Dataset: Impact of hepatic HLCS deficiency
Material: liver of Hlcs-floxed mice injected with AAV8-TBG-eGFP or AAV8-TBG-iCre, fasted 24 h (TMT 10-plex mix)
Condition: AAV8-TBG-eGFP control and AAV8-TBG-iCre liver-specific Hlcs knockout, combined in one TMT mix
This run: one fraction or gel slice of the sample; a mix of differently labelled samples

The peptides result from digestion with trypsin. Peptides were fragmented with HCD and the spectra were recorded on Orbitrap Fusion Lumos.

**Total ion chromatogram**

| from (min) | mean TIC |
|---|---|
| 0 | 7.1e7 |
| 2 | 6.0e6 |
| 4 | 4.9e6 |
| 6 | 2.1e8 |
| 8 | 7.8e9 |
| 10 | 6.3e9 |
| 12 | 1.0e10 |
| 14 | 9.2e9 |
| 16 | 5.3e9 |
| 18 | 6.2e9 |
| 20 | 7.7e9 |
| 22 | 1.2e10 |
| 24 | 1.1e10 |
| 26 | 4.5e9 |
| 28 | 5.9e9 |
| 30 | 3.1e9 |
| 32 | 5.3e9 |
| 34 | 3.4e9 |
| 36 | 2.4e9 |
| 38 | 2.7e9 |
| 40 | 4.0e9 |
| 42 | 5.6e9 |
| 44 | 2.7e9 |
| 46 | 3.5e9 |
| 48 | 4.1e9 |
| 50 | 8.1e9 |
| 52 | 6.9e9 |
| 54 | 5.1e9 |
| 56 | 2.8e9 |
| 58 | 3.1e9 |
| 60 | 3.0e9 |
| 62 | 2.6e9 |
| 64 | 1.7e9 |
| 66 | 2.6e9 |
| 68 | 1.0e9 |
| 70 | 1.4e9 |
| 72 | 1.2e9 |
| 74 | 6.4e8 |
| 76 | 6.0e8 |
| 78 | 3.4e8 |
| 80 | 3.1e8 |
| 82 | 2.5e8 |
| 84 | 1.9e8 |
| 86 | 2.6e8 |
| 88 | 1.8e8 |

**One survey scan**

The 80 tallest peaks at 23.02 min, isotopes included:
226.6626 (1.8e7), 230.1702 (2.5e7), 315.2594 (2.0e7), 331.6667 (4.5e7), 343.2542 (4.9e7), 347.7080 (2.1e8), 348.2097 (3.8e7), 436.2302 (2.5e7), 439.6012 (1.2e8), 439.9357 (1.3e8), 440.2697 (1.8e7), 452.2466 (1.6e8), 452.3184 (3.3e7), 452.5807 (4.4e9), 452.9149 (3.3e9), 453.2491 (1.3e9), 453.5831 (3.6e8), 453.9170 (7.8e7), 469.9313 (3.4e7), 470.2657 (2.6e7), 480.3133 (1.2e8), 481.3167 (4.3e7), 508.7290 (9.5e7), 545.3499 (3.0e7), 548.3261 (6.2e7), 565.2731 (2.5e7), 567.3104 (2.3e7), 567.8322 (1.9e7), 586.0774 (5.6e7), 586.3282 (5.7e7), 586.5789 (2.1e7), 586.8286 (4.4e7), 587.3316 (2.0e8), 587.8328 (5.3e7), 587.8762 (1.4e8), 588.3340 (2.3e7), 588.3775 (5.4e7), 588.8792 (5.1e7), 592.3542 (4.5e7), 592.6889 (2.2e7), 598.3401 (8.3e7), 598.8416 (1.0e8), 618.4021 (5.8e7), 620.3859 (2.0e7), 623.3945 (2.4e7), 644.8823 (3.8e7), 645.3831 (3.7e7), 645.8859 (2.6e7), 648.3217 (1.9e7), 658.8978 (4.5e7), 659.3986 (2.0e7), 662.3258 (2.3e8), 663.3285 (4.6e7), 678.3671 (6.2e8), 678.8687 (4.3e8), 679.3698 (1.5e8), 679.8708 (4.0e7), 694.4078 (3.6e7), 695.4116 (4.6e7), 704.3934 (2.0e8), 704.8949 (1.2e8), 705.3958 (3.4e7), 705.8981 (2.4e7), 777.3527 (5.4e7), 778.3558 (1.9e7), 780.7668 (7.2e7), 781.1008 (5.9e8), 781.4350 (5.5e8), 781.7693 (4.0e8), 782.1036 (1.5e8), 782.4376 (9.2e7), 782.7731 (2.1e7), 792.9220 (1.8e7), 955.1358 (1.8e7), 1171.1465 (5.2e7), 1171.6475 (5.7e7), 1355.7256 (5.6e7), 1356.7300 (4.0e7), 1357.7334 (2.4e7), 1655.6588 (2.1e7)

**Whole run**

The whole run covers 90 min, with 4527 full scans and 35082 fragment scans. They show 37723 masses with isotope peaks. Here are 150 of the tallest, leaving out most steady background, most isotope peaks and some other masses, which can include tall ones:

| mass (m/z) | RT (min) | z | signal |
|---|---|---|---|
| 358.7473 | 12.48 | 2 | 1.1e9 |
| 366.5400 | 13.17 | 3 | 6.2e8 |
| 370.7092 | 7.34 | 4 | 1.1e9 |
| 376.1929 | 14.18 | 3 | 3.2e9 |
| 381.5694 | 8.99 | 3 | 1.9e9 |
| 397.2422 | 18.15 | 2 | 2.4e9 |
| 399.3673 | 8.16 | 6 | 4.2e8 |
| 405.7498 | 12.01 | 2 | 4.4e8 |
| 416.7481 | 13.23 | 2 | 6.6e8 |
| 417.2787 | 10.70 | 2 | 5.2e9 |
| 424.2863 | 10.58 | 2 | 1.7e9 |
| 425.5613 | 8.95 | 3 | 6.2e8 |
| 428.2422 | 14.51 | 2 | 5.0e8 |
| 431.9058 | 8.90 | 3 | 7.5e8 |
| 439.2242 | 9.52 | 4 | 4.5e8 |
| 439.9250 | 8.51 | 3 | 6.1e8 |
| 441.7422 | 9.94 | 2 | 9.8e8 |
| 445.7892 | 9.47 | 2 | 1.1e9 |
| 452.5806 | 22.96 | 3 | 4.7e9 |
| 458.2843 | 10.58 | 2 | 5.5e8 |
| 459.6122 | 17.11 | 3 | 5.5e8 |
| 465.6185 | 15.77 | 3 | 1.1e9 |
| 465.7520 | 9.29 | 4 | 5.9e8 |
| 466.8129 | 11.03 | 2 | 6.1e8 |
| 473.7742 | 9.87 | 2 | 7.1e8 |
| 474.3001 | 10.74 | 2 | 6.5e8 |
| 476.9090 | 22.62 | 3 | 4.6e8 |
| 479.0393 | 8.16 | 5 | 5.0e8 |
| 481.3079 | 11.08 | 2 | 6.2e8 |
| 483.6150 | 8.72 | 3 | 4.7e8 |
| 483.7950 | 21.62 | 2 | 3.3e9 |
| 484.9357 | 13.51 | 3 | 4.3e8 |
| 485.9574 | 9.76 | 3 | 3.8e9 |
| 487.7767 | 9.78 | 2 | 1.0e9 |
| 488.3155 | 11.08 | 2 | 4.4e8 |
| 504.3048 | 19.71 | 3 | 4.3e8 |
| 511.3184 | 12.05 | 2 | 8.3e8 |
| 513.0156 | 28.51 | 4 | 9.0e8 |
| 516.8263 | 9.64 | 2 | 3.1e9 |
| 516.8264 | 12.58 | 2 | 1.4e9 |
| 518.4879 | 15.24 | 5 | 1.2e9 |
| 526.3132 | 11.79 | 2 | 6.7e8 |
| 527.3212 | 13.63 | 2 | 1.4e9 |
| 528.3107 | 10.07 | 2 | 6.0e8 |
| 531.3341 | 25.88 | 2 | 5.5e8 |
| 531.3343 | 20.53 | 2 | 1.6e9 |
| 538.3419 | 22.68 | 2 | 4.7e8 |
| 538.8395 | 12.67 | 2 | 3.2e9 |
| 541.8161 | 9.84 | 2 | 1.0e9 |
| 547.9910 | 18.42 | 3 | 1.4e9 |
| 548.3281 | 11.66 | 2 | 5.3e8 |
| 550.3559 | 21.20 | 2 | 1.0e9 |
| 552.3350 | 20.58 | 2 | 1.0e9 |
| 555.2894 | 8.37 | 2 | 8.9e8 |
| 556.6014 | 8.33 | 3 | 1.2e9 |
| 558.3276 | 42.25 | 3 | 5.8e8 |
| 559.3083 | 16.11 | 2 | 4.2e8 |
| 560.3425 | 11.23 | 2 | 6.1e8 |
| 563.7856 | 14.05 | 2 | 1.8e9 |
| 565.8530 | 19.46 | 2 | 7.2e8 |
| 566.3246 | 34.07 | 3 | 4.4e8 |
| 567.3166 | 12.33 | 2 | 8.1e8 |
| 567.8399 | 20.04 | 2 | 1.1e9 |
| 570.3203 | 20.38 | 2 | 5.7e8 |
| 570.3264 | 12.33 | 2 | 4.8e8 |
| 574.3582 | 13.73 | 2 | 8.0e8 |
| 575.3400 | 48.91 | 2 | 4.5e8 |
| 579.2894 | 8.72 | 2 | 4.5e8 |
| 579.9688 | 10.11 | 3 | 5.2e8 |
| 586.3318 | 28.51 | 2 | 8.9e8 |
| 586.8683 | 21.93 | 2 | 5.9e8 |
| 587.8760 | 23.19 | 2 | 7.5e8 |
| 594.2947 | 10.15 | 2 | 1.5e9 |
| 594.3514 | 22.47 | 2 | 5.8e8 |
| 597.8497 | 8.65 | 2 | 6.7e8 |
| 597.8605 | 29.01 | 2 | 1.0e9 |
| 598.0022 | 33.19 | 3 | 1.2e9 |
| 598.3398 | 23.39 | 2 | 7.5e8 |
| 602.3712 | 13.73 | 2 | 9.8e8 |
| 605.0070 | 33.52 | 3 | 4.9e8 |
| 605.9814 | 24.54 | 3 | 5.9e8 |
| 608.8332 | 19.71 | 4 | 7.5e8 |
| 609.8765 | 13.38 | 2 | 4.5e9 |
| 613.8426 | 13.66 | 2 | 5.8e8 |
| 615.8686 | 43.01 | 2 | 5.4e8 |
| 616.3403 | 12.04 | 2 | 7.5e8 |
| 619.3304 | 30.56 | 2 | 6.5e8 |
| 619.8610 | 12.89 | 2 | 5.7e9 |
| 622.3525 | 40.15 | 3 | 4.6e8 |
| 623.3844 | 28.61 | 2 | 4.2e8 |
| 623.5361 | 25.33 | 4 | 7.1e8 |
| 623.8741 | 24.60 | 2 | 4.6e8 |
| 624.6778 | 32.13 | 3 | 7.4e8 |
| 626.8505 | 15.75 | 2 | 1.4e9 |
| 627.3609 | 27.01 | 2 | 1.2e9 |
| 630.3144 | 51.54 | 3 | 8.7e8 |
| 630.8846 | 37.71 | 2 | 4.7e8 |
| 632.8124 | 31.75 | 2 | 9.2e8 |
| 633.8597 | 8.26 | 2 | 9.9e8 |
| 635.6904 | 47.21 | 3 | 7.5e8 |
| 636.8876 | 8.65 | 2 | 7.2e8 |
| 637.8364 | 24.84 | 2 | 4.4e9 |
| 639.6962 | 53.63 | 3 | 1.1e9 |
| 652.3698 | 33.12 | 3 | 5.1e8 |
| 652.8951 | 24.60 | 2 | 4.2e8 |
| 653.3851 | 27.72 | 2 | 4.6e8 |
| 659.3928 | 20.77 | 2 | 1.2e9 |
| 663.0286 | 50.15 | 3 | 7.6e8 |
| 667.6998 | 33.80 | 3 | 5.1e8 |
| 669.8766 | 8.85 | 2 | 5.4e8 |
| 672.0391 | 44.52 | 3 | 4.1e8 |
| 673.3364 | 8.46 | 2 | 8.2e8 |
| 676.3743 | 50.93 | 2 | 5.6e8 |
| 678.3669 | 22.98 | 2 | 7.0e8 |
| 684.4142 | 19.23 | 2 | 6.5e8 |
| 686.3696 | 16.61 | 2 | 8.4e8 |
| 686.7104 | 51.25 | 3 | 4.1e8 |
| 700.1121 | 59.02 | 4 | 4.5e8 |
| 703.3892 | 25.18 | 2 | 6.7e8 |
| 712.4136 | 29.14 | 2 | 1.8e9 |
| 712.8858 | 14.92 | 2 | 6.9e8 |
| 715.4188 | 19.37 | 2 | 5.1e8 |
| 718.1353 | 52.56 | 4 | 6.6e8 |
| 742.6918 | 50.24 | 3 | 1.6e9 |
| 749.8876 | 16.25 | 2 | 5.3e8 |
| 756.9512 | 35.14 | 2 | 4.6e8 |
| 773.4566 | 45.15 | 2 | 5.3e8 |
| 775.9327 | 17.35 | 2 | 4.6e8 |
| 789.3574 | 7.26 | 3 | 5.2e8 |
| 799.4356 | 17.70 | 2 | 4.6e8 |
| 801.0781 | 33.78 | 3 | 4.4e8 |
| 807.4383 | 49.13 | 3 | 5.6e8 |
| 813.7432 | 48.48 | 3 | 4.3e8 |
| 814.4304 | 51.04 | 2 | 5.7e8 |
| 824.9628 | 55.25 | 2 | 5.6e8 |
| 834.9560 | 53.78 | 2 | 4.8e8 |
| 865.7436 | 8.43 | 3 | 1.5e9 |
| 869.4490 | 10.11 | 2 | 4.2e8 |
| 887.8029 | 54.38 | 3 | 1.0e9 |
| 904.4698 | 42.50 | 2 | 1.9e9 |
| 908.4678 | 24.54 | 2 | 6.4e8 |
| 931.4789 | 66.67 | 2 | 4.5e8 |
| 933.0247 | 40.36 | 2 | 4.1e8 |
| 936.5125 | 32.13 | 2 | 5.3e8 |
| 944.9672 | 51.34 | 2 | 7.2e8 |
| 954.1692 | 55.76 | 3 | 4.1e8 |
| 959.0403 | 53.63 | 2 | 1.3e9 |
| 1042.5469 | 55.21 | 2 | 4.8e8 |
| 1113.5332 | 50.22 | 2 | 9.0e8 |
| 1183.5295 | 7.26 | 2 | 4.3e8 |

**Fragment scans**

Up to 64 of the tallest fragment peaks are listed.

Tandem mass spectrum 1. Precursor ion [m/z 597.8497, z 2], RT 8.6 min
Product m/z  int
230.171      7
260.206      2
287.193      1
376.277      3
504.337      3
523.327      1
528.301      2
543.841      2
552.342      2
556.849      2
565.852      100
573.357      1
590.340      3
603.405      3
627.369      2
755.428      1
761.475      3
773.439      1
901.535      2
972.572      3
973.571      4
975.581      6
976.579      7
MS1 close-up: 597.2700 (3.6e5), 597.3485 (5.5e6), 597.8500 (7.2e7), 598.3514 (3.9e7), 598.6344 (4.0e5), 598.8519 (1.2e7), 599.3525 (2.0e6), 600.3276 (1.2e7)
Fragment assignments: 565.852 (parent-CH4SO++) | 230.171 (cleaved tag) | 603.405 (y3) | 504.337 (y2) | 376.277 (y1) | 761.475 (y5) | 627.369 (b5-CH4SO) | 528.301 (b4-CH4SO) | 287.193 (b1) | 755.428 (b6-CH4SO)
Putative IDs:
- [+229.1629]-GM[+15.9949]GTVQK[+229.1629] 90%

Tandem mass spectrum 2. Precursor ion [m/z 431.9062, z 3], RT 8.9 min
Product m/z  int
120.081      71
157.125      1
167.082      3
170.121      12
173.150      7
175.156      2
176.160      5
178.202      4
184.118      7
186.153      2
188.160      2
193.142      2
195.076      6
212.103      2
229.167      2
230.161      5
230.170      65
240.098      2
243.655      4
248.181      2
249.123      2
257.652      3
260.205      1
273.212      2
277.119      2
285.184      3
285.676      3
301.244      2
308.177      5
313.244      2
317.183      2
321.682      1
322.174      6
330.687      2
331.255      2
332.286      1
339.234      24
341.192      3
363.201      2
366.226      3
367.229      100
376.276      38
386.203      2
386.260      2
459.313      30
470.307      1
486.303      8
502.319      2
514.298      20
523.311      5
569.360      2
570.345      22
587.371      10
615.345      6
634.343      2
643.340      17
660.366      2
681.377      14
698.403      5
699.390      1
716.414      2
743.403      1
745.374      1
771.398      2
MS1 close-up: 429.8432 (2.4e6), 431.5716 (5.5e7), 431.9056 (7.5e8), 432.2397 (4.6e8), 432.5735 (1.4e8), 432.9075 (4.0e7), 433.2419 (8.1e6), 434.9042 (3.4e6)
Fragment assignments: 230.170 (cleaved tag) | 376.276 (y1) | 459.313 (y2-CH4SO) | 570.345 (b4-CH4SO) | 643.340 (y3-NH3) | 322.174 (y3-NH3++) | 523.311 (y2) | 771.398 (b5) | 386.203 (b5++) | 330.687 (y3++) | 660.366 (y3) | 634.343 (b4) | 743.403 (a5)
Putative IDs:
- [+229.1629]-M[+15.9949]AVSHM[+15.9949]K[+229.1629] 85%

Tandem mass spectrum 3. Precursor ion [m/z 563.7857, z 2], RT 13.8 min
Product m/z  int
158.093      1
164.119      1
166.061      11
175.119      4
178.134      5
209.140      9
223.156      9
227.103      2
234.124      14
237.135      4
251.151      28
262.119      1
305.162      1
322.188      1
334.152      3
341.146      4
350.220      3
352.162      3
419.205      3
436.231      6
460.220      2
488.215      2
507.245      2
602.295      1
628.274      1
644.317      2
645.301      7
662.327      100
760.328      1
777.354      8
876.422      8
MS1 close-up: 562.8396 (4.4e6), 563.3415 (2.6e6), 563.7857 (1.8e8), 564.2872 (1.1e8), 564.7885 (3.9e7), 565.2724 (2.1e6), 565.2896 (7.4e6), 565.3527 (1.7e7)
Fragment assignments: 662.327 (y5) | 251.151 (b2) | 234.124 (int(NF-CO)) | 223.156 (a2) | 209.140 (int(HV-CO)) | 876.422 (y7) | 777.354 (y6) | 645.301 (y5-NH3) | 436.231 (y3) | 341.146 (int(PEN)) | 175.119 (y1) | 237.135 (int(HV)) | 350.220 (b3) | 352.162 (int(HVD)) | 419.205 (y3-NH3) | 507.245 (y8++) | 644.317 (y5-H2O) | 227.103 (int(PE)) | 488.215 (int(PENF)) | 305.162 (y2-NH3) | 760.328 (y6-NH3) | 322.188 (y2) | 158.093 (y1-NH3) | 262.119 (int(NF))
Putative IDs:
- LHVDPENFR 99%

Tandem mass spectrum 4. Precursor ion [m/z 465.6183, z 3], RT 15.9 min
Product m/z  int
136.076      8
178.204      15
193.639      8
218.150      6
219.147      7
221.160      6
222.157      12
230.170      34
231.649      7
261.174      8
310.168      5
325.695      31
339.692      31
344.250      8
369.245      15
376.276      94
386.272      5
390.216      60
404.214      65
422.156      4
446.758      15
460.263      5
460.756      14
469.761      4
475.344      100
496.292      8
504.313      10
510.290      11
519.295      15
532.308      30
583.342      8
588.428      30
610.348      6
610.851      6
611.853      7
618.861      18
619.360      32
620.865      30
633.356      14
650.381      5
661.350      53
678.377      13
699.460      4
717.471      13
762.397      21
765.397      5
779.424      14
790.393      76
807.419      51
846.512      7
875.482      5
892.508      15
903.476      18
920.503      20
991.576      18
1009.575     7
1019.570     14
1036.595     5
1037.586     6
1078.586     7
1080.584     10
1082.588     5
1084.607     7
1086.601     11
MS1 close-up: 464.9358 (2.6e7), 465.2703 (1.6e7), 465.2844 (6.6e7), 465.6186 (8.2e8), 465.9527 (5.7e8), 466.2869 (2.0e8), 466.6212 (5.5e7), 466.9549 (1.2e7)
Fragment assignments: 475.344 (y2) | 376.276 (y1) | 790.393 (b4-NH3) | 404.214 (b4++) | 661.350 (b3-NH3) | 807.419 (b4) | 230.170 (cleaved tag) | 339.692 (b3++) | 588.428 (y3) | 532.308 (b2-NH3) | 920.503 (b5) | 991.576 (a6) | 903.476 (b5-NH3) | 892.508 (a5) | 460.756 (b5++) | 1019.570 (b6) | 779.424 (a4) | 717.471 (y4) | 678.377 (b3) | 510.290 (b6++) | 193.639 (b1++) | 136.076 (Y immonium) | 1009.575 (y6) | 846.512 (y5) | 386.272 (b1) | 650.381 (a3) | 699.460 (y4-H2O) | 422.156 (int(YEE))
Putative IDs:
- [+229.1629]-RYEEIVK[+229.1629] 99%

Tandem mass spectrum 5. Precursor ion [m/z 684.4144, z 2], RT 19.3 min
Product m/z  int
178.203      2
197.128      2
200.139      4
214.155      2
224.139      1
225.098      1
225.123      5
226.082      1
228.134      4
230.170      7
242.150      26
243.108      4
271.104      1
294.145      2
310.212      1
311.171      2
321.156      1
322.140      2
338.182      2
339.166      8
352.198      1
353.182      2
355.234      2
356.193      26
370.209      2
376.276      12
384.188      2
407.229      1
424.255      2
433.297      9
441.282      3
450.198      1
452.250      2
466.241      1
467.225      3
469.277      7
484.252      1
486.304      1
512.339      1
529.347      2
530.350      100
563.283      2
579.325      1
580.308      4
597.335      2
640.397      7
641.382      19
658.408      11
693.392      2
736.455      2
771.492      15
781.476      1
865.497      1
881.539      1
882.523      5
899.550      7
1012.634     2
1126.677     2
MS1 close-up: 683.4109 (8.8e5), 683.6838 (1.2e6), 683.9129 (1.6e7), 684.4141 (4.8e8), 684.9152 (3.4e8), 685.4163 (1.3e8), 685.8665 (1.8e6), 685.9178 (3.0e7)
Fragment assignments: 530.350 (y3) | 356.193 (b3) | 242.150 (b2) | 641.382 (y4-NH3) | 771.492 (y5) | 376.276 (y1) | 658.408 (y4) | 433.297 (y2) | 339.166 (b3-NH3) | 640.397 (y4-H2O) | 469.277 (b4) | 899.550 (y6) | 230.170 (cleaved tag) | 225.123 (b2-NH3) | 882.523 (y6-NH3) | 580.308 (b5-NH3) | 243.108 (int(QN)) | 200.139 (int(NL-CO)) | 228.134 (int(NL)) | 441.282 (a4) | 1012.634 (y7) | 338.182 (b3-H2O) | 214.155 (a2) | 1126.677 (y8) | 452.250 (b4-NH3) | 693.392 (b6-NH3) | 597.335 (b5) | 370.209 (int(QLQ)) | 355.234 (int(LQL)) | 484.252 (int(QNLQ)) | 579.325 (b5-H2O) | 224.139 (b2-H2O) | 512.339 (y3-H2O)
Putative IDs:
- LQNLQLQPGK[+229.1629] 99%

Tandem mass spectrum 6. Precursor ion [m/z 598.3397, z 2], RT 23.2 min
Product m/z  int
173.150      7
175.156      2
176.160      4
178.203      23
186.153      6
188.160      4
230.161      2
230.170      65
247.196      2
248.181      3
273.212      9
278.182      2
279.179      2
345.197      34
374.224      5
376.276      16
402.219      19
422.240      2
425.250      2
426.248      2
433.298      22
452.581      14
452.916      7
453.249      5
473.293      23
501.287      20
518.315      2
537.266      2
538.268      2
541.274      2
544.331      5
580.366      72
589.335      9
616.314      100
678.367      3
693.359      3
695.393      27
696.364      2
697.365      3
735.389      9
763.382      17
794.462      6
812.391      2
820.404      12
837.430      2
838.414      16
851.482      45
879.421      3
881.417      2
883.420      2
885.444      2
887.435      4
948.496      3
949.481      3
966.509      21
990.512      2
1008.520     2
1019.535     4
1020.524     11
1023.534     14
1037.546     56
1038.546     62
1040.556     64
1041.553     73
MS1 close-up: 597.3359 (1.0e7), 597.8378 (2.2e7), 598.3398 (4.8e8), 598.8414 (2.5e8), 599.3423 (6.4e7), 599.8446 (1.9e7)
Fragment assignments: 616.314 (b4) | 580.366 (y3) | 230.170 (cleaved tag) | 851.482 (y6) | 345.197 (b1) | 695.393 (y4) | 473.293 (a3) | 433.298 (y2) | 501.287 (b3) | 402.219 (b2) | 763.382 (b5) | 376.276 (y1) | 820.404 (b6) | 589.335 (parent-H2O++) | 735.389 (a5) | 794.462 (y5) | 374.224 (a2) | 678.367 (y4-NH3) | 426.248 (y6++)
Putative IDs:
- [+229.1629]-DGVDFGK[+229.1629] 99%

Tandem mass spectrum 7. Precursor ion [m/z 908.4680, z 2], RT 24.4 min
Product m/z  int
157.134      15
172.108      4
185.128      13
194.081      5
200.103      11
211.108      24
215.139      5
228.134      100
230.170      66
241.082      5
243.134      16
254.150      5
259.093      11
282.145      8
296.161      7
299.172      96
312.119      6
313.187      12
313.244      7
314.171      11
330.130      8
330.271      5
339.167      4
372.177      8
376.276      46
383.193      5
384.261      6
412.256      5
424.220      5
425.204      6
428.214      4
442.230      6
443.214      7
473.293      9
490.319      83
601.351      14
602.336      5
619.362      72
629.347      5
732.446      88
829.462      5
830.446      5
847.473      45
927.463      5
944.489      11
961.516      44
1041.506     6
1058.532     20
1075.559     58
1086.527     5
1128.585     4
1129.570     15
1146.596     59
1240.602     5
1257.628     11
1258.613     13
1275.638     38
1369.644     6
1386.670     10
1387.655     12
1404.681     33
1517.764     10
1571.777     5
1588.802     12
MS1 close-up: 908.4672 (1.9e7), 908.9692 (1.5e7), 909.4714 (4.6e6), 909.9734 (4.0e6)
Fragment assignments: 228.134 (b2) | 299.172 (b3) | 732.446 (y4) | 490.319 (y2) | 619.362 (y3) | 230.170 (cleaved tag) | 1146.596 (y8) | 1075.559 (y7) | 376.276 (y1) | 847.473 (y5) | 961.516 (y6) | 1275.638 (y9) | 1404.681 (y10) | 211.108 (b2-NH3) | 1058.532 (y7-NH3) | 243.134 (int(LE)) | 1129.570 (y8-NH3) | 157.134 (int(AL-CO)) | 601.351 (y3-H2O) | 1258.613 (y9-NH3) | 185.128 (int(AL)) | 1588.802 (y12) | 313.187 (int(QAL)) | 1387.655 (y10-NH3) | 259.093 (int(EE)) | 1257.628 (y9-H2O) | 200.103 (int(QA)) | 944.489 (y6-NH3) | 314.171 (int(ALE)) | 1517.764 (y11) | 1386.670 (y10-H2O) | 473.293 (y2-NH3) | 330.130 (int(EEA)) | 282.145 (b3-NH3) | 372.177 (int(LEE)) | 443.214 (int(ALEE)) | 296.161 (int(ALE-H2O)) | 442.230 (int(QALE)) | 312.119 (int(EEA-H2O)) | 384.261 (a4) | 241.082 (int(EE-H2O)) | 1571.777 (y12-NH3) | 829.462 (y5-H2O) | 215.139 (int(LE-CO)) | 830.446 (y5-NH3) | 412.256 (b4) | 602.336 (y3-NH3) | 1128.585 (y8-H2O) | 172.108 (int(QA-CO))
Putative IDs:
- VQALEEANNDLENK[+229.1629] 99%

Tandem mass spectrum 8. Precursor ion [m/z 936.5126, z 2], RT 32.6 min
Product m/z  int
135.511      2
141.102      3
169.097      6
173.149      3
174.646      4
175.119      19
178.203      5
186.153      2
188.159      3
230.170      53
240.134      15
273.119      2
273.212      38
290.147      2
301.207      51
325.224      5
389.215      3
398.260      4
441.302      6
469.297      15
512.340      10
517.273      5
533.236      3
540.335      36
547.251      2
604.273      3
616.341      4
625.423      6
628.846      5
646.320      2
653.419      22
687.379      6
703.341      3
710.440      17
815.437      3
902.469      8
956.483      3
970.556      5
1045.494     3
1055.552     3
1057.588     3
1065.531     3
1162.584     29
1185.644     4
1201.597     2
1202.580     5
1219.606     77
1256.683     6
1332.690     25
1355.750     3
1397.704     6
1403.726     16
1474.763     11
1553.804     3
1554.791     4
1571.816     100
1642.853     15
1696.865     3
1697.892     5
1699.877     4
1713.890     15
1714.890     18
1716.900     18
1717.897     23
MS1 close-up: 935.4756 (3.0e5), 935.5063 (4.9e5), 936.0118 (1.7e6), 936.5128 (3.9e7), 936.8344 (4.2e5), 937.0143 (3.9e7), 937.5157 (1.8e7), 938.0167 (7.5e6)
Fragment assignments: 1571.816 (y15) | 1219.606 (y11) | 230.170 (cleaved tag) | 301.207 (b1) | 273.212 (a1) | 540.335 (b4) | 1162.584 (y10) | 1332.690 (y12) | 653.419 (b5) | 175.119 (y1) | 710.440 (b6) | 1403.726 (y13) | 240.134 (int(PAA)) | 469.297 (b3) | 1474.763 (y14) | 512.340 (a4) | 902.469 (y8) | 1256.683 (b11) | 169.097 (int(PA)) | 441.302 (a3) | 625.423 (a5) | 687.379 (y6) | 1202.580 (y11-NH3) | 1697.892 (b15) | 517.273 (y4) | 970.556 (b8) | 398.260 (b2) | 1554.791 (y15-NH3) | 616.341 (y5) | 1185.644 (b10) | 815.437 (y7) | 1355.750 (b12) | 1057.588 (b9) | 1065.531 (y9) | 1553.804 (y15-H2O) | 389.215 (y3) | 141.102 (int(PA-CO)) | 547.251 (int(PYSQA)) | 1201.597 (y11-H2O) | 290.147 (y2) | 646.320 (int(PYSQAV)) | 273.119 (y2-NH3)
Putative IDs:
- [+229.1629]-APAAIGPYSQAVQVDR 99%

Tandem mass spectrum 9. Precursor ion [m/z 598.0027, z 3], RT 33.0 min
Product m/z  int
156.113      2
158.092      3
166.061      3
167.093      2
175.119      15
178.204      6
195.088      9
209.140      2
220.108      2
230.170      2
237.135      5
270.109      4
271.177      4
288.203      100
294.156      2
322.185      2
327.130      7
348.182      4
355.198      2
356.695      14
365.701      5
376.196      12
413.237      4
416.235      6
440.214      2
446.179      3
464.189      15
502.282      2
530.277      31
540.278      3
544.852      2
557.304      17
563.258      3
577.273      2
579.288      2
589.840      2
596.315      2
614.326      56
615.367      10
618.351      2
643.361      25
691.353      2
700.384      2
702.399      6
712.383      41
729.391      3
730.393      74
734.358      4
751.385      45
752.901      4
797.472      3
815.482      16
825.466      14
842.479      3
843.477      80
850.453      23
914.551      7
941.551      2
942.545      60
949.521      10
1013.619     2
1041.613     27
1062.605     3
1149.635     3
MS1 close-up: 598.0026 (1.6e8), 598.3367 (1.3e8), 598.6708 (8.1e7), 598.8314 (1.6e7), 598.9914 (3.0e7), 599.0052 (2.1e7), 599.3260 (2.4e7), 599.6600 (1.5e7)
Fragment assignments: 288.203 (y2) | 843.477 (b6) | 730.393 (b5) | 942.545 (b7) | 614.326 (y6) | 751.385 (y7) | 712.383 (b5-H2O) | 530.277 (b3) | 1041.613 (b8) | 643.361 (b4) | 850.453 (y8) | 557.304 (y5) | 815.482 (a6) | 175.119 (y1) | 825.466 (b6-H2O) | 376.196 (y7++) | 615.367 (a4) | 949.521 (y9) | 195.088 (int(HG)) | 327.130 (int(GPGD)) | 914.551 (a7) | 702.399 (a5) | 416.235 (b2) | 237.135 (int(VH)) | 271.177 (y2-NH3) | 270.109 (int(PGD)) | 752.901 (b13++) | 734.358 (y7-NH3) | 1062.605 (y10) | 1149.635 (y11) | 540.278 (y5-NH3) | 158.092 (y1-NH3) | 1013.619 (a8) | 502.282 (a3) | 230.170 (cleaved tag) | 589.840 (b9++) | 294.156 (int(VHG)) | 209.140 (int(VH-CO)) | 618.351 (b10++) | 596.315 (y6-H2O) | 167.093 (int(HG-CO))
Putative IDs:
- [+229.1629]-GENLSLVVHGPGDIR 99%

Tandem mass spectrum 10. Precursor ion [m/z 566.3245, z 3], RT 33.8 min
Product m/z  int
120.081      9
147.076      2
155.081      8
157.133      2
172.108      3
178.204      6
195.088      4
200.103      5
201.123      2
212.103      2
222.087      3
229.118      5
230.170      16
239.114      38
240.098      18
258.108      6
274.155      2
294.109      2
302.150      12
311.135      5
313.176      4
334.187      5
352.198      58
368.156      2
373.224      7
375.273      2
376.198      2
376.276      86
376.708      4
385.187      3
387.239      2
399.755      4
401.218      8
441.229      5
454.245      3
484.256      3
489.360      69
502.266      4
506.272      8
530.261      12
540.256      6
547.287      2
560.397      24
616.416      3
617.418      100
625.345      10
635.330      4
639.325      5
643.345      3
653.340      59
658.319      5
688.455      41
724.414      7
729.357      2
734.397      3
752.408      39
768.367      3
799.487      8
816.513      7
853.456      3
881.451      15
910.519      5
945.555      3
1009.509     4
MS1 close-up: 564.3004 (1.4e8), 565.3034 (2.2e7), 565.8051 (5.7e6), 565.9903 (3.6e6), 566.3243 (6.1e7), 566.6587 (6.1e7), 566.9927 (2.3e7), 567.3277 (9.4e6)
Fragment assignments: 617.418 (y4) | 376.276 (y1) | 489.360 (y2) | 653.340 (b6) | 352.198 (b3) | 688.455 (y5) | 752.408 (b7) | 239.114 (b2) | 560.397 (y3) | 240.098 (int(EQ-H2O)) | 230.170 (cleaved tag) | 881.451 (b8) | 530.261 (int(PGFVE)) | 302.150 (int(PGF)) | 625.345 (a6) | 120.081 (F immonium) | 506.272 (b5) | 401.218 (int(PGFV)) | 799.487 (y6-NH3) | 155.081 (int(PG)) | 816.513 (y6) | 724.414 (a7) | 258.108 (int(EQ)) | 229.118 (int(VE)) | 658.319 (int(PGFVEQ)) | 441.229 (b8++) | 334.187 (b3-H2O) | 200.103 (int(QA)) | 635.330 (b6-H2O) | 376.708 (b7++) | 1009.509 (b9) | 734.397 (b7-H2O) | 945.555 (y7) | 172.108 (int(QA-CO)) | 853.456 (a8) | 201.123 (int(VE-CO))
Putative IDs:
- THLPGFVEQAGALK[+229.1629] 99%

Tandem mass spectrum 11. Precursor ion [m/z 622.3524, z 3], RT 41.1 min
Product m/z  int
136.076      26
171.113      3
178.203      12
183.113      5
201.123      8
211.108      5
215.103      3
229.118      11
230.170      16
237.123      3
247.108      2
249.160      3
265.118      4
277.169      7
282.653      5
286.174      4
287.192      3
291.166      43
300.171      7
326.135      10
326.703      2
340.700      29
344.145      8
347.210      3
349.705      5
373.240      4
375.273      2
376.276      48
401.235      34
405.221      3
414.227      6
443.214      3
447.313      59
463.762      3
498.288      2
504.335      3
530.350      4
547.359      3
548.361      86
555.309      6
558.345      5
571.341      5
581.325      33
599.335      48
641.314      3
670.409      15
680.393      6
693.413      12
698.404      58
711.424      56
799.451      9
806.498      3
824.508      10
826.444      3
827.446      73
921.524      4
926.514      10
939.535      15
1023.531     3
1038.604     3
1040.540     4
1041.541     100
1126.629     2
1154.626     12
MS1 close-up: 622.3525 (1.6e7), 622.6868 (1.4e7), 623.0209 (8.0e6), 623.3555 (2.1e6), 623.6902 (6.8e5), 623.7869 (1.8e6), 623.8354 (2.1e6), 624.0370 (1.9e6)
Fragment assignments: 1041.541 (b8) | 548.361 (y3) | 827.446 (b6) | 447.313 (y2) | 698.404 (b5) | 711.424 (y4) | 376.276 (y1) | 599.335 (b4) | 401.235 (b2) | 581.325 (b4-H2O) | 136.076 (Y immonium) | 230.170 (cleaved tag) | 670.409 (a5) | 939.535 (y6) | 693.413 (y4-H2O) | 1154.626 (b9) | 229.118 (int(VE)) | 326.135 (int(EVD-H2O)) | 824.508 (y5) | 926.514 (b7) | 799.451 (a6) | 201.123 (int(TV)) | 344.145 (int(EVD)) | 680.393 (b5-H2O) | 571.341 (a4) | 211.108 (int(VE-H2O)) | 183.113 (int(TV-H2O)) | 921.524 (y6-H2O) | 530.350 (y3-H2O) | 265.118 (int(YT)) | 373.240 (a2) | 1023.531 (b8-H2O) | 806.498 (y5-H2O) | 1038.604 (y7) | 215.103 (int(VD)) | 443.214 (int(VEVD)) | 347.210 (y4-H2O++) | 237.123 (int(YT-CO)) | 287.192 (b1) | 641.314 (int(PTVEVD)) | 498.288 (b3) | 1126.629 (a9) | 247.108 (int(YT-H2O))
Putative IDs:
- [+229.1629]-GNPTVEVDLYTAK[+229.1629] 99%

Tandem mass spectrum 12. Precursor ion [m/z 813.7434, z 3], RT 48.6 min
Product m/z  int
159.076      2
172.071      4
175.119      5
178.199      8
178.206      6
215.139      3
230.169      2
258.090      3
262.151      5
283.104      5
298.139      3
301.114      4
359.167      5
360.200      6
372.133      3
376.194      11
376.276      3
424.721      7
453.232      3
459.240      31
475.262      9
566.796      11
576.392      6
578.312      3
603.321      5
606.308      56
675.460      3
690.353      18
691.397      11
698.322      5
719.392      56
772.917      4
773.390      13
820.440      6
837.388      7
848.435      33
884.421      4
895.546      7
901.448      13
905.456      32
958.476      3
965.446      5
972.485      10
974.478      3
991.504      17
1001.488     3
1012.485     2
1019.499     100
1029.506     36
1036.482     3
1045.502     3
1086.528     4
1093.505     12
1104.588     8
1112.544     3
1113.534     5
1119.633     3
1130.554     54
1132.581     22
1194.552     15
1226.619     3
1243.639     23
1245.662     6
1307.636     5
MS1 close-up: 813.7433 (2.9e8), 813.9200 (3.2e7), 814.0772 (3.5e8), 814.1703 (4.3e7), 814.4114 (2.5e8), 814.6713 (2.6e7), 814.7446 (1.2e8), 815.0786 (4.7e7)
Fragment assignments: 1019.499 (b8) | 719.392 (b5) | 606.308 (b4) | 1130.554 (y11-CH4SO) | 1029.506 (y10-CH4SO) | 848.435 (b6) | 905.456 (b7) | 459.240 (b3) | 1243.639 (y12-CH4SO) | 1132.581 (b9) | 690.353 (y6) | 991.504 (a8) | 1194.552 (y11) | 773.390 (y7-CH4SO) | 901.448 (y8-CH4SO) | 1093.505 (y10) | 691.397 (a5) | 376.194 (y3) | 972.485 (y9-CH4SO) | 475.262 (y4) | 1104.588 (a9) | 837.388 (y7) | 1245.662 (b10) | 820.440 (a6) | 603.321 (y5) | 283.104 (int(EGN-H2O)) | 262.151 (y2) | 965.446 (y8) | 175.119 (y1) | 1307.636 (y12) | 359.167 (y3-NH3) | 301.114 (int(EGN)) | 172.071 (int(GN)) | 578.312 (a4) | 1036.482 (y9) | 1001.488 (b8-H2O) | 215.139 (int(IT)) | 159.076 (int(TG)) | 230.169 (cleaved tag)
Putative IDs:
- [+229.1629]-GGDFLEGNIITGAQM[+15.9949]SQVNSR 99%

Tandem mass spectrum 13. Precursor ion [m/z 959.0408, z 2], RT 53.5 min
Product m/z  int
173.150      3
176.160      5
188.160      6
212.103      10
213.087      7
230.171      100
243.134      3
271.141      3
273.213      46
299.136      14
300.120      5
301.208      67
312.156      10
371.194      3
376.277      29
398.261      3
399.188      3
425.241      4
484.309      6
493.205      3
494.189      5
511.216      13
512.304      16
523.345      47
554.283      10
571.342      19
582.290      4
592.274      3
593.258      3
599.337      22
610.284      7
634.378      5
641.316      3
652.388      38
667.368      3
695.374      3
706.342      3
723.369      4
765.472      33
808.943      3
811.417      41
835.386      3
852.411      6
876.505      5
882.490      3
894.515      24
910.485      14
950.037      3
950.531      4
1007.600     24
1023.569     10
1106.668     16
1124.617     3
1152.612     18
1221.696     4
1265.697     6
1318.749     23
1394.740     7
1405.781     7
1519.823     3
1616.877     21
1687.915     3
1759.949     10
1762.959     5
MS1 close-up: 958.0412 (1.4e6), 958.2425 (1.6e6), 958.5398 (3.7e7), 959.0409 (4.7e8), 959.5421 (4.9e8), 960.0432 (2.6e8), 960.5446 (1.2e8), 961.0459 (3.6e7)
Fragment assignments: 230.171 (cleaved tag) | 301.208 (b1) | 523.345 (y2) | 273.213 (a1) | 811.417 (b6) | 652.388 (y3) | 765.472 (y4) | 376.277 (y1) | 894.515 (y5) | 1007.600 (y6) | 1318.749 (y9) | 599.337 (b4) | 1616.877 (y12) | 571.342 (a4) | 1152.612 (b9) | 1106.668 (y7) | 512.304 (b3) | 910.485 (b7) | 299.136 (int(PNS)) | 511.216 (int(PNSPD)) | 312.156 (int(PDV)) | 1023.569 (b8) | 554.283 (int(PDVLE)) | 212.103 (int(PN)) | 610.284 (int(PNSPDV)) | 1394.740 (b11) | 213.087 (int(PD)) | 1405.781 (y10) | 1265.697 (b10) | 484.309 (a3) | 876.505 (y5-H2O) | 634.378 (y3-H2O) | 300.120 (int(SPD)) | 425.241 (int(PDVL)) | 950.531 (parent-NH3++) | 1221.696 (y8) | 667.368 (int(PDVLEI)) | 808.943 (y12++) | 399.188 (int(SPDV)) | 1124.617 (a9) | 398.261 (b2) | 950.037 (parent-H2O++) | 243.134 (int(LE)) | 1519.823 (y11) | 882.490 (a7)
Putative IDs:
- [+229.1629]-APNSPDVLEIEFK[+229.1629] 99%

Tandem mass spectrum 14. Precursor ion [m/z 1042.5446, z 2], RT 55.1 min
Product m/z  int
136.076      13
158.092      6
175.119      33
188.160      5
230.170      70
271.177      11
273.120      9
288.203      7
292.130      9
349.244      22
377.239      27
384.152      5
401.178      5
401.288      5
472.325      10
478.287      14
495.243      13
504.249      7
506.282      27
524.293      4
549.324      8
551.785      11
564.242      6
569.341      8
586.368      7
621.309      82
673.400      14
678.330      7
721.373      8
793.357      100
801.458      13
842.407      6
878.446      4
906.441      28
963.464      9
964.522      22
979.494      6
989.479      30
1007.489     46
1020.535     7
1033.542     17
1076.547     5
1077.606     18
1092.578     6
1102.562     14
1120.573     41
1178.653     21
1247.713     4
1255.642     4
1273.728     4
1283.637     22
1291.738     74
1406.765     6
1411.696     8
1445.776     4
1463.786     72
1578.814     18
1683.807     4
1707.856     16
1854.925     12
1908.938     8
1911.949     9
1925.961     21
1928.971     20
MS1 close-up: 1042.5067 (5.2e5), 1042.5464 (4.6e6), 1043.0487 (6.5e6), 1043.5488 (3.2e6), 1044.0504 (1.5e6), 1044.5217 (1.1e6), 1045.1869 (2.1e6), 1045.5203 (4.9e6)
Fragment assignments: 793.357 (b5) | 621.309 (b3) | 1291.738 (y11) | 1463.786 (y13) | 230.170 (cleaved tag) | 1007.489 (b7) | 1120.573 (b8) | 175.119 (y1) | 989.479 (b7-H2O) | 906.441 (b6) | 377.239 (b1) | 506.282 (b2) | 349.244 (a1) | 1283.637 (b9) | 964.522 (y8) | 1178.653 (y10) | 1077.606 (y9) | 1578.814 (y14) | 1033.542 (parent-H2O++) | 1707.856 (y15) | 478.287 (a2) | 1102.562 (b8-H2O) | 673.400 (y6) | 801.458 (y7) | 136.076 (Y immonium) | 271.177 (y2-NH3) | 472.325 (y4) | 273.120 (int(SNA)) | 292.130 (int(YQ)) | 569.341 (y5-NH3) | 1411.696 (b10) | 678.330 (b4) | 288.203 (y2) | 586.368 (y5) | 1406.765 (y12) | 1092.578 (a8) | 979.494 (a7) | 158.092 (y1-NH3) | 401.288 (y3) | 401.178 (int(QSNA)) | 878.446 (a6) | 1683.807 (b13) | 1255.642 (a9) | 1445.776 (y13-H2O) | 1273.728 (y11-H2O)
Putative IDs:
- [+229.1629]-FEDGDLTLYQSNAILR 99%

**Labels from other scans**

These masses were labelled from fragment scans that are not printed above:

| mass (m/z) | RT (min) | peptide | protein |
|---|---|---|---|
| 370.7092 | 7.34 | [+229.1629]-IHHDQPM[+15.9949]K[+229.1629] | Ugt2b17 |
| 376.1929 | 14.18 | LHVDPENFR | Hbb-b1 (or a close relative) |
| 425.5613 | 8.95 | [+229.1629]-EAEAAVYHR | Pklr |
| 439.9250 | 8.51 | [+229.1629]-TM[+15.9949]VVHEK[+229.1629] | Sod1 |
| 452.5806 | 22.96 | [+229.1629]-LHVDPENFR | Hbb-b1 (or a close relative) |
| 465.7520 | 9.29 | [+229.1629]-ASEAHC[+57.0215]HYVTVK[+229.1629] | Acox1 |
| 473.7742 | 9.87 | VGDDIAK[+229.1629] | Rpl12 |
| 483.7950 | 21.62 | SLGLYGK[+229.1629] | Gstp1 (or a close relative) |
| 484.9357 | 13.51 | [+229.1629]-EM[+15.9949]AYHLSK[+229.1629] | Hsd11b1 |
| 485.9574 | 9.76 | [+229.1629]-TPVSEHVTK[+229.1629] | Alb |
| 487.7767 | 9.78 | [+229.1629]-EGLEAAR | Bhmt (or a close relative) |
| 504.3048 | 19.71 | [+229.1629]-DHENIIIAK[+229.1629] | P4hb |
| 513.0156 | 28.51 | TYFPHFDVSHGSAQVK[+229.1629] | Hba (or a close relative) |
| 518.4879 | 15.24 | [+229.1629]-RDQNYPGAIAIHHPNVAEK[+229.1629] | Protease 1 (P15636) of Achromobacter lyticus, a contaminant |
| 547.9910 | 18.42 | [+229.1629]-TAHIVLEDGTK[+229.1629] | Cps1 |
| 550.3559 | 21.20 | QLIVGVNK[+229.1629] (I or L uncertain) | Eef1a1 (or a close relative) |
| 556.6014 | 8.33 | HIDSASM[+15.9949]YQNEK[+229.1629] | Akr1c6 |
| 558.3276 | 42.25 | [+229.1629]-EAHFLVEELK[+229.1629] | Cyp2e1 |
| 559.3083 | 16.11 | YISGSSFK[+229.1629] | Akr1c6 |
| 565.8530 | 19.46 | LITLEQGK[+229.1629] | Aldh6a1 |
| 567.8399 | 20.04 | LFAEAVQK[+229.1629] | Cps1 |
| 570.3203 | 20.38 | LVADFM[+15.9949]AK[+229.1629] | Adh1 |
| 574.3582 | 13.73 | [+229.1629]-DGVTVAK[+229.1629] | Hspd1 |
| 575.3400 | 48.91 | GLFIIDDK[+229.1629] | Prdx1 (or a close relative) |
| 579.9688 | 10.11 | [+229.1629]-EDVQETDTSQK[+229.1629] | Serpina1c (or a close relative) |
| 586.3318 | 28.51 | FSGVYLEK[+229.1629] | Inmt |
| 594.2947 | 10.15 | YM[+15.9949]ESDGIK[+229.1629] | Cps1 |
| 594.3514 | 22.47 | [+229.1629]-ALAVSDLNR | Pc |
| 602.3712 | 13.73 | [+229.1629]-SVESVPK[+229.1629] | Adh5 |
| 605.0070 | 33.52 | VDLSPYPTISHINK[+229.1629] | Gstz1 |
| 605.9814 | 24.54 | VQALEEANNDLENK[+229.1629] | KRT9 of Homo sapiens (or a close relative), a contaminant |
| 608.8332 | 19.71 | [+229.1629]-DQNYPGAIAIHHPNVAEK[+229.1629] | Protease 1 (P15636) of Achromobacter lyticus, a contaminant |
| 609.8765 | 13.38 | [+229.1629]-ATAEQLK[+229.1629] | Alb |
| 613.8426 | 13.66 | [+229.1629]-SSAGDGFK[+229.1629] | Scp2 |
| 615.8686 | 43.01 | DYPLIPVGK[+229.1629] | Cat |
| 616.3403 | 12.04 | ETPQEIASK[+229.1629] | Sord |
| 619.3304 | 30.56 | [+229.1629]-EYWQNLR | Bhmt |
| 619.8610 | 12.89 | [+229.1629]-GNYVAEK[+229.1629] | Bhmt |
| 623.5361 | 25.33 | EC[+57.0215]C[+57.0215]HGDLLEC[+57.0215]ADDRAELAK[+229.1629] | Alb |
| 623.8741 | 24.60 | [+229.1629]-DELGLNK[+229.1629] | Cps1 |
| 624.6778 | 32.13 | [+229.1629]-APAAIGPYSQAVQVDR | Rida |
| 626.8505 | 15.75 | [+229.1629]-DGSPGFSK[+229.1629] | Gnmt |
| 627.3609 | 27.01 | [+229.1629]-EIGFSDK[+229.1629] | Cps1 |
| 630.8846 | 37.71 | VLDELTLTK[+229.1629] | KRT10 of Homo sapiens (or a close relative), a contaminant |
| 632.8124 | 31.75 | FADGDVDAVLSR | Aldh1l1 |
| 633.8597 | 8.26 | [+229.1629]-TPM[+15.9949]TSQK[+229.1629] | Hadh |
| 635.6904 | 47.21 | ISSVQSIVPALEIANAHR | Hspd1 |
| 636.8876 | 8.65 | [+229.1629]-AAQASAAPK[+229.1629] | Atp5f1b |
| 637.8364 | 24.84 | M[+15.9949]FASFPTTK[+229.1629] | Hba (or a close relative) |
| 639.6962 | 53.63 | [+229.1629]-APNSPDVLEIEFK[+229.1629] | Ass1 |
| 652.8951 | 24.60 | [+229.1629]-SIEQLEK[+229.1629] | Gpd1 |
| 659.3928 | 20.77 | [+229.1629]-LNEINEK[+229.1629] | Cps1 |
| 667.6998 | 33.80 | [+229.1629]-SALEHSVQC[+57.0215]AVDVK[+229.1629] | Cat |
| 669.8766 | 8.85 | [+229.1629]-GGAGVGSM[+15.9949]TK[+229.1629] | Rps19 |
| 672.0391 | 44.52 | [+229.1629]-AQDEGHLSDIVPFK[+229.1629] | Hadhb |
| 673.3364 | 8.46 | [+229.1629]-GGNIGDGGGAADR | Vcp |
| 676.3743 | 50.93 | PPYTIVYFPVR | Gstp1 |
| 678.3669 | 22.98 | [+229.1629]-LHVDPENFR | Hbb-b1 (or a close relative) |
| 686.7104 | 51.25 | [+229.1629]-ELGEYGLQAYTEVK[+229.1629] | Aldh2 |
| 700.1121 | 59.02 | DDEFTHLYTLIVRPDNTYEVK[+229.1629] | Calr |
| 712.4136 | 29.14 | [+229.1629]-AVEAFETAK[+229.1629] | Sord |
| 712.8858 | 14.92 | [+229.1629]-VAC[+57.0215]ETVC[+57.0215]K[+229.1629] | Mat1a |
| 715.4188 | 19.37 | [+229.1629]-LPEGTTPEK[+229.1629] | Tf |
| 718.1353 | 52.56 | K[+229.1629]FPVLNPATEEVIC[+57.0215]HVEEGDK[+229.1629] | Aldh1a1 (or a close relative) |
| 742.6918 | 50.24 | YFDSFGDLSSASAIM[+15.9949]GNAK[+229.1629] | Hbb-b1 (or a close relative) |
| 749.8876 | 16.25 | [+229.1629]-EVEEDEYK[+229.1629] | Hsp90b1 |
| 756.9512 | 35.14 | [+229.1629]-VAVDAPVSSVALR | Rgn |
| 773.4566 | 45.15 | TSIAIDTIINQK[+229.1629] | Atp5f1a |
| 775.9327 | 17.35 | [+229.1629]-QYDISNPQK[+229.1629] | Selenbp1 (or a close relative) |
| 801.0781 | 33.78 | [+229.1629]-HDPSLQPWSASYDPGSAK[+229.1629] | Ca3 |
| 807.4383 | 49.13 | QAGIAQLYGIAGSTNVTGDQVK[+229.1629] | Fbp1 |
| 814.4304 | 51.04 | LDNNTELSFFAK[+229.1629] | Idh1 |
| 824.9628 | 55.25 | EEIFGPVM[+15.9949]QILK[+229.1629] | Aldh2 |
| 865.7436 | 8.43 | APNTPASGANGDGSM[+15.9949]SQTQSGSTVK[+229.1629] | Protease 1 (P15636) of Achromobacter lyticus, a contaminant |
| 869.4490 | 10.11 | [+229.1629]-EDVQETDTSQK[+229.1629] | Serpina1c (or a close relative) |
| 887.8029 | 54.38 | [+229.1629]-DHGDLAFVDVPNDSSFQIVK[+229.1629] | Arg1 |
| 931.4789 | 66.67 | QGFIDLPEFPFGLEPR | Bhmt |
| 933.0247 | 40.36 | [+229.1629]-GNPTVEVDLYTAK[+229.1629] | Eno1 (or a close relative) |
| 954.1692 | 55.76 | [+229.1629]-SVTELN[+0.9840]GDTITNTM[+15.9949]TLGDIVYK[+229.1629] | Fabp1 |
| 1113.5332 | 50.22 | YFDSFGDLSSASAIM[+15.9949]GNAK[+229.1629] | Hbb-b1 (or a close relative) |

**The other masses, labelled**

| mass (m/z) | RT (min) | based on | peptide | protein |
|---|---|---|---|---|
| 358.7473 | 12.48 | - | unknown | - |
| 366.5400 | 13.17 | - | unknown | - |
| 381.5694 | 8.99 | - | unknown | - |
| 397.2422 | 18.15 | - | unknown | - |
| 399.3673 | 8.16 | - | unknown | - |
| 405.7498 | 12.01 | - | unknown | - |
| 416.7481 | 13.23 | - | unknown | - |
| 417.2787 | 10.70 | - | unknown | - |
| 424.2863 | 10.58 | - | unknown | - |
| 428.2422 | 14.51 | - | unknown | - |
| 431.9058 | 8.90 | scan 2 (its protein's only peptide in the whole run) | [+229.1629]-M[+15.9949]AVSHM[+15.9949]K[+229.1629] | Arnt2 (or a close relative) (rests on one peptide) |
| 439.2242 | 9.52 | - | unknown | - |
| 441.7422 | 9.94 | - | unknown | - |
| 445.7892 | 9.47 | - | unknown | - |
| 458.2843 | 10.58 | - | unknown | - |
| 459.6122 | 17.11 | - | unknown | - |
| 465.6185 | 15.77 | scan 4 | [+229.1629]-RYEEIVK[+229.1629] | Eef1a1 |
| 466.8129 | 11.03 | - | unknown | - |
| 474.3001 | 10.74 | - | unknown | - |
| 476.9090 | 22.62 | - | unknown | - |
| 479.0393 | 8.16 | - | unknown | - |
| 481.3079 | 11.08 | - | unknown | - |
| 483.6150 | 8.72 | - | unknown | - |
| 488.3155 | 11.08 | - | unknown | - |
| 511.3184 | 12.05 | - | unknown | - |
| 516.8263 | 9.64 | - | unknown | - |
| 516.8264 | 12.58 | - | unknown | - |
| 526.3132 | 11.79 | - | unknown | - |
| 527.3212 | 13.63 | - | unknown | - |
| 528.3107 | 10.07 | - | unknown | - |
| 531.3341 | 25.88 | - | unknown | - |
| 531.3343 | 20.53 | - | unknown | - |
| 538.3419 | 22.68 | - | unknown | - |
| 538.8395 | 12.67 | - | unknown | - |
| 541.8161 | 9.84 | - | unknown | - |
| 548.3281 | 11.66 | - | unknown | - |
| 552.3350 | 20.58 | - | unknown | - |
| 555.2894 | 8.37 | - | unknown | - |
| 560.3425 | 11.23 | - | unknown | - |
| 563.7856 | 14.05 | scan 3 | LHVDPENFR | Hbb-b1 (or a close relative) |
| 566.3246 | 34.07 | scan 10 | THLPGFVEQAGALK[+229.1629] | Prdx5 |
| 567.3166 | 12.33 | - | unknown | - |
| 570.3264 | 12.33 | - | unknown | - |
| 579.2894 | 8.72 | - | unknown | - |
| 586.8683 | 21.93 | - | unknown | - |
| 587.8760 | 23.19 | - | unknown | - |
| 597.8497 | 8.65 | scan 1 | [+229.1629]-GM[+15.9949]GTVQK[+229.1629] | Rpl21 |
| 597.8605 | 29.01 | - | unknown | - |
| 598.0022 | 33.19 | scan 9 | [+229.1629]-GENLSLVVHGPGDIR | Sord |
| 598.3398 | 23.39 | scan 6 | [+229.1629]-DGVDFGK[+229.1629] | Aldob |
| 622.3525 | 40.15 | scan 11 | [+229.1629]-GNPTVEVDLYTAK[+229.1629] | Eno1 (or a close relative) |
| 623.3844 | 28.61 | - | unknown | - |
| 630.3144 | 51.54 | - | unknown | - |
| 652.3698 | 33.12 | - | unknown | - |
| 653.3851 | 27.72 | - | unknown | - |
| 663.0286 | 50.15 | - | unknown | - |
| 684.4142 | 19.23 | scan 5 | LQNLQLQPGK[+229.1629] | Scp2 |
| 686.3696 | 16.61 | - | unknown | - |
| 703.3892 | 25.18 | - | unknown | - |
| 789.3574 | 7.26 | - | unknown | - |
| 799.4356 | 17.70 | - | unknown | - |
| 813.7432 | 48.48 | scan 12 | [+229.1629]-GGDFLEGNIITGAQM[+15.9949]SQVNSR | Acox1 |
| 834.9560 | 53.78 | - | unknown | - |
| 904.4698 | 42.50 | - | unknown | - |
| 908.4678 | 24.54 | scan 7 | VQALEEANNDLENK[+229.1629] | KRT9 of Homo sapiens (or a close relative), a contaminant |
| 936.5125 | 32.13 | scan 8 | [+229.1629]-APAAIGPYSQAVQVDR | Rida |
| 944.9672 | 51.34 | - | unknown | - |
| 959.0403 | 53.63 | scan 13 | [+229.1629]-APNSPDVLEIEFK[+229.1629] | Ass1 |
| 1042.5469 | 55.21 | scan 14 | [+229.1629]-FEDGDLTLYQSNAILR | Gstp1 (or a close relative) |
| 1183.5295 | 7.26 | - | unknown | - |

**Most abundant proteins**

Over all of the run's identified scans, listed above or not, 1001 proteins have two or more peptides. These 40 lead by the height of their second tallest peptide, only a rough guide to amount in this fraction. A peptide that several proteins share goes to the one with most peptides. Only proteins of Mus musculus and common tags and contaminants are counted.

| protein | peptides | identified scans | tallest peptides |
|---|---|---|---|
| Albumin (Alb, P07724) | 20 | 266 | 4.5e9 3.8e9 7.1e8 |
| Hemoglobin subunit beta-1 (Hbb-b1, P02088) | 14 | 319 | 4.7e9 1.6e9 1.8e8 |
| Carbamoyl-phosphate synthase [ammonia], mitochondrial (Cps1, Q8C196) | 39 | 183 | 1.5e9 1.4e9 1.2e9 |
| Sorbitol dehydrogenase (Sord, Q64442) | 7 | 64 | 1.8e9 1.2e9 7.5e8 |
| Protease 1 (P15636, Achromobacter lyticus), a common contaminant | 6 | 29 | 1.5e9 1.2e9 7.5e8 |
| Betaine--homocysteine S-methyltransferase 1 (Bhmt, O35490) | 17 | 109 | 5.7e9 1.0e9 6.5e8 |
| Elongation factor 1-alpha 1 (Eef1a1, P10126) | 3 | 9 | 1.1e9 1.0e9 1.4e7 |
| Hemoglobin subunit alpha (Hba, P01942) | 7 | 53 | 4.4e9 9.0e8 3.8e8 |
| 60 kDa heat shock protein, mitochondrial (Hspd1, P63038) | 9 | 88 | 8.0e8 7.5e8 1.3e8 |
| Pyruvate kinase PKLR (Pklr, P53657) | 8 | 21 | 6.2e8 6.0e8 6.5e7 |
| Sterol carrier protein 2 (Scp2, P32020) | 12 | 39 | 6.5e8 5.8e8 1.6e8 |
| Glutathione S-transferase P 1 (Gstp1, P19157) | 9 | 62 | 3.3e9 5.6e8 4.8e8 |
| Catalase (Cat, P24270) | 16 | 130 | 6.0e8 5.4e8 5.1e8 |
| Peroxisomal acyl-coenzyme A oxidase 1 (Acox1, Q9R0H0) | 10 | 43 | 5.9e8 4.3e8 3.6e8 |
| Estradiol 17 beta-dehydrogenase 5 (Akr1c6, P70694) | 9 | 76 | 1.2e9 4.2e8 1.6e8 |
| Aldehyde dehydrogenase, mitochondrial (Aldh2, P47738) | 14 | 68 | 5.6e8 4.1e8 2.7e8 |
| Regucalcin (Rgn, Q64374) | 9 | 186 | 4.6e8 4.0e8 3.5e8 |
| Fatty acid-binding protein, liver (Fabp1, P12710) | 7 | 61 | 4.1e8 3.9e8 3.2e8 |
| UDP-glucuronosyltransferase 2B17 (Ugt2b17, P17717) | 4 | 19 | 1.1e9 3.9e8 2.7e8 |
| 2-iminobutanoate/2-iminopropanoate deaminase (Rida, P52760) | 6 | 23 | 7.4e8 3.7e8 3.3e6 |
| Glucose-6-phosphate isomerase (Gpi, P06745) | 7 | 20 | 3.6e8 3.6e8 2.0e8 |
| Alpha-enolase (Eno1, P17182) | 11 | 196 | 4.6e8 3.3e8 2.6e8 |
| Alcohol dehydrogenase 1 (Adh1, P00329) | 6 | 57 | 5.7e8 3.2e8 3.6e7 |
| Argininosuccinate synthase (Ass1, P16460) | 11 | 65 | 1.3e9 3.1e8 1.0e8 |
| Adenosylhomocysteinase (Ahcy, P50247) | 6 | 144 | 3.3e8 3.0e8 1.0e8 |
| Fructose-bisphosphate aldolase B (Aldob, Q91Y97) | 13 | 122 | 7.5e8 3.0e8 4.0e7 |
| Cytosolic 10-formyltetrahydrofolate dehydrogenase (Aldh1l1, Q8R0Y6) | 13 | 78 | 9.2e8 3.0e8 1.9e8 |
| Arginase-1 (Arg1, Q61176) | 4 | 29 | 1.0e9 3.0e8 7.4e6 |
| Heat shock cognate 71 kDa protein (Hspa8, P63017) | 11 | 28 | 3.3e8 3.0e8 5.8e7 |
| Electron transfer flavoprotein subunit alpha, mitochondrial (Etfa, Q99LC5) | 5 | 16 | 3.6e8 2.8e8 6.8e7 |
| Keratin, type I cytoskeletal 10 (KRT10, P13645, Homo sapiens), a common contaminant | 9 | 102 | 4.7e8 2.7e8 4.2e7 |
| 11-beta-hydroxysteroid dehydrogenase 1 (Hsd11b1, P50172) | 3 | 7 | 4.3e8 2.7e8 1.5e8 |
| Ornithine transcarbamylase, mitochondrial (Otc, P11725) | 9 | 74 | 3.3e8 2.6e8 9.5e7 |
| Small ribosomal subunit protein eS1 (Rps3a, P97351) | 4 | 13 | 4.0e8 2.6e8 9.9e7 |
| Malate dehydrogenase, cytoplasmic (Mdh1, P14152) | 6 | 28 | 3.9e8 2.4e8 2.1e8 |
| Hydroxyacyl-coenzyme A dehydrogenase, mitochondrial (Hadh, Q61425) | 4 | 6 | 9.9e8 2.4e8 3.5e7 |
| 3-ketoacyl-CoA thiolase, mitochondrial (Acaa2, Q8BWT1) | 8 | 140 | 2.7e8 2.3e8 6.2e7 |
| Isocitrate dehydrogenase [NADP] cytoplasmic (Idh1, O88844) | 8 | 73 | 5.7e8 2.3e8 2.3e8 |
| Hydroxymethylglutaryl-CoA synthase, mitochondrial (Hmgcs2, P54869) | 9 | 29 | 2.3e8 2.3e8 1.1e8 |
| Aspartate aminotransferase, cytoplasmic (Got1, P05201) | 6 | 20 | 3.4e8 2.3e8 1.3e8 |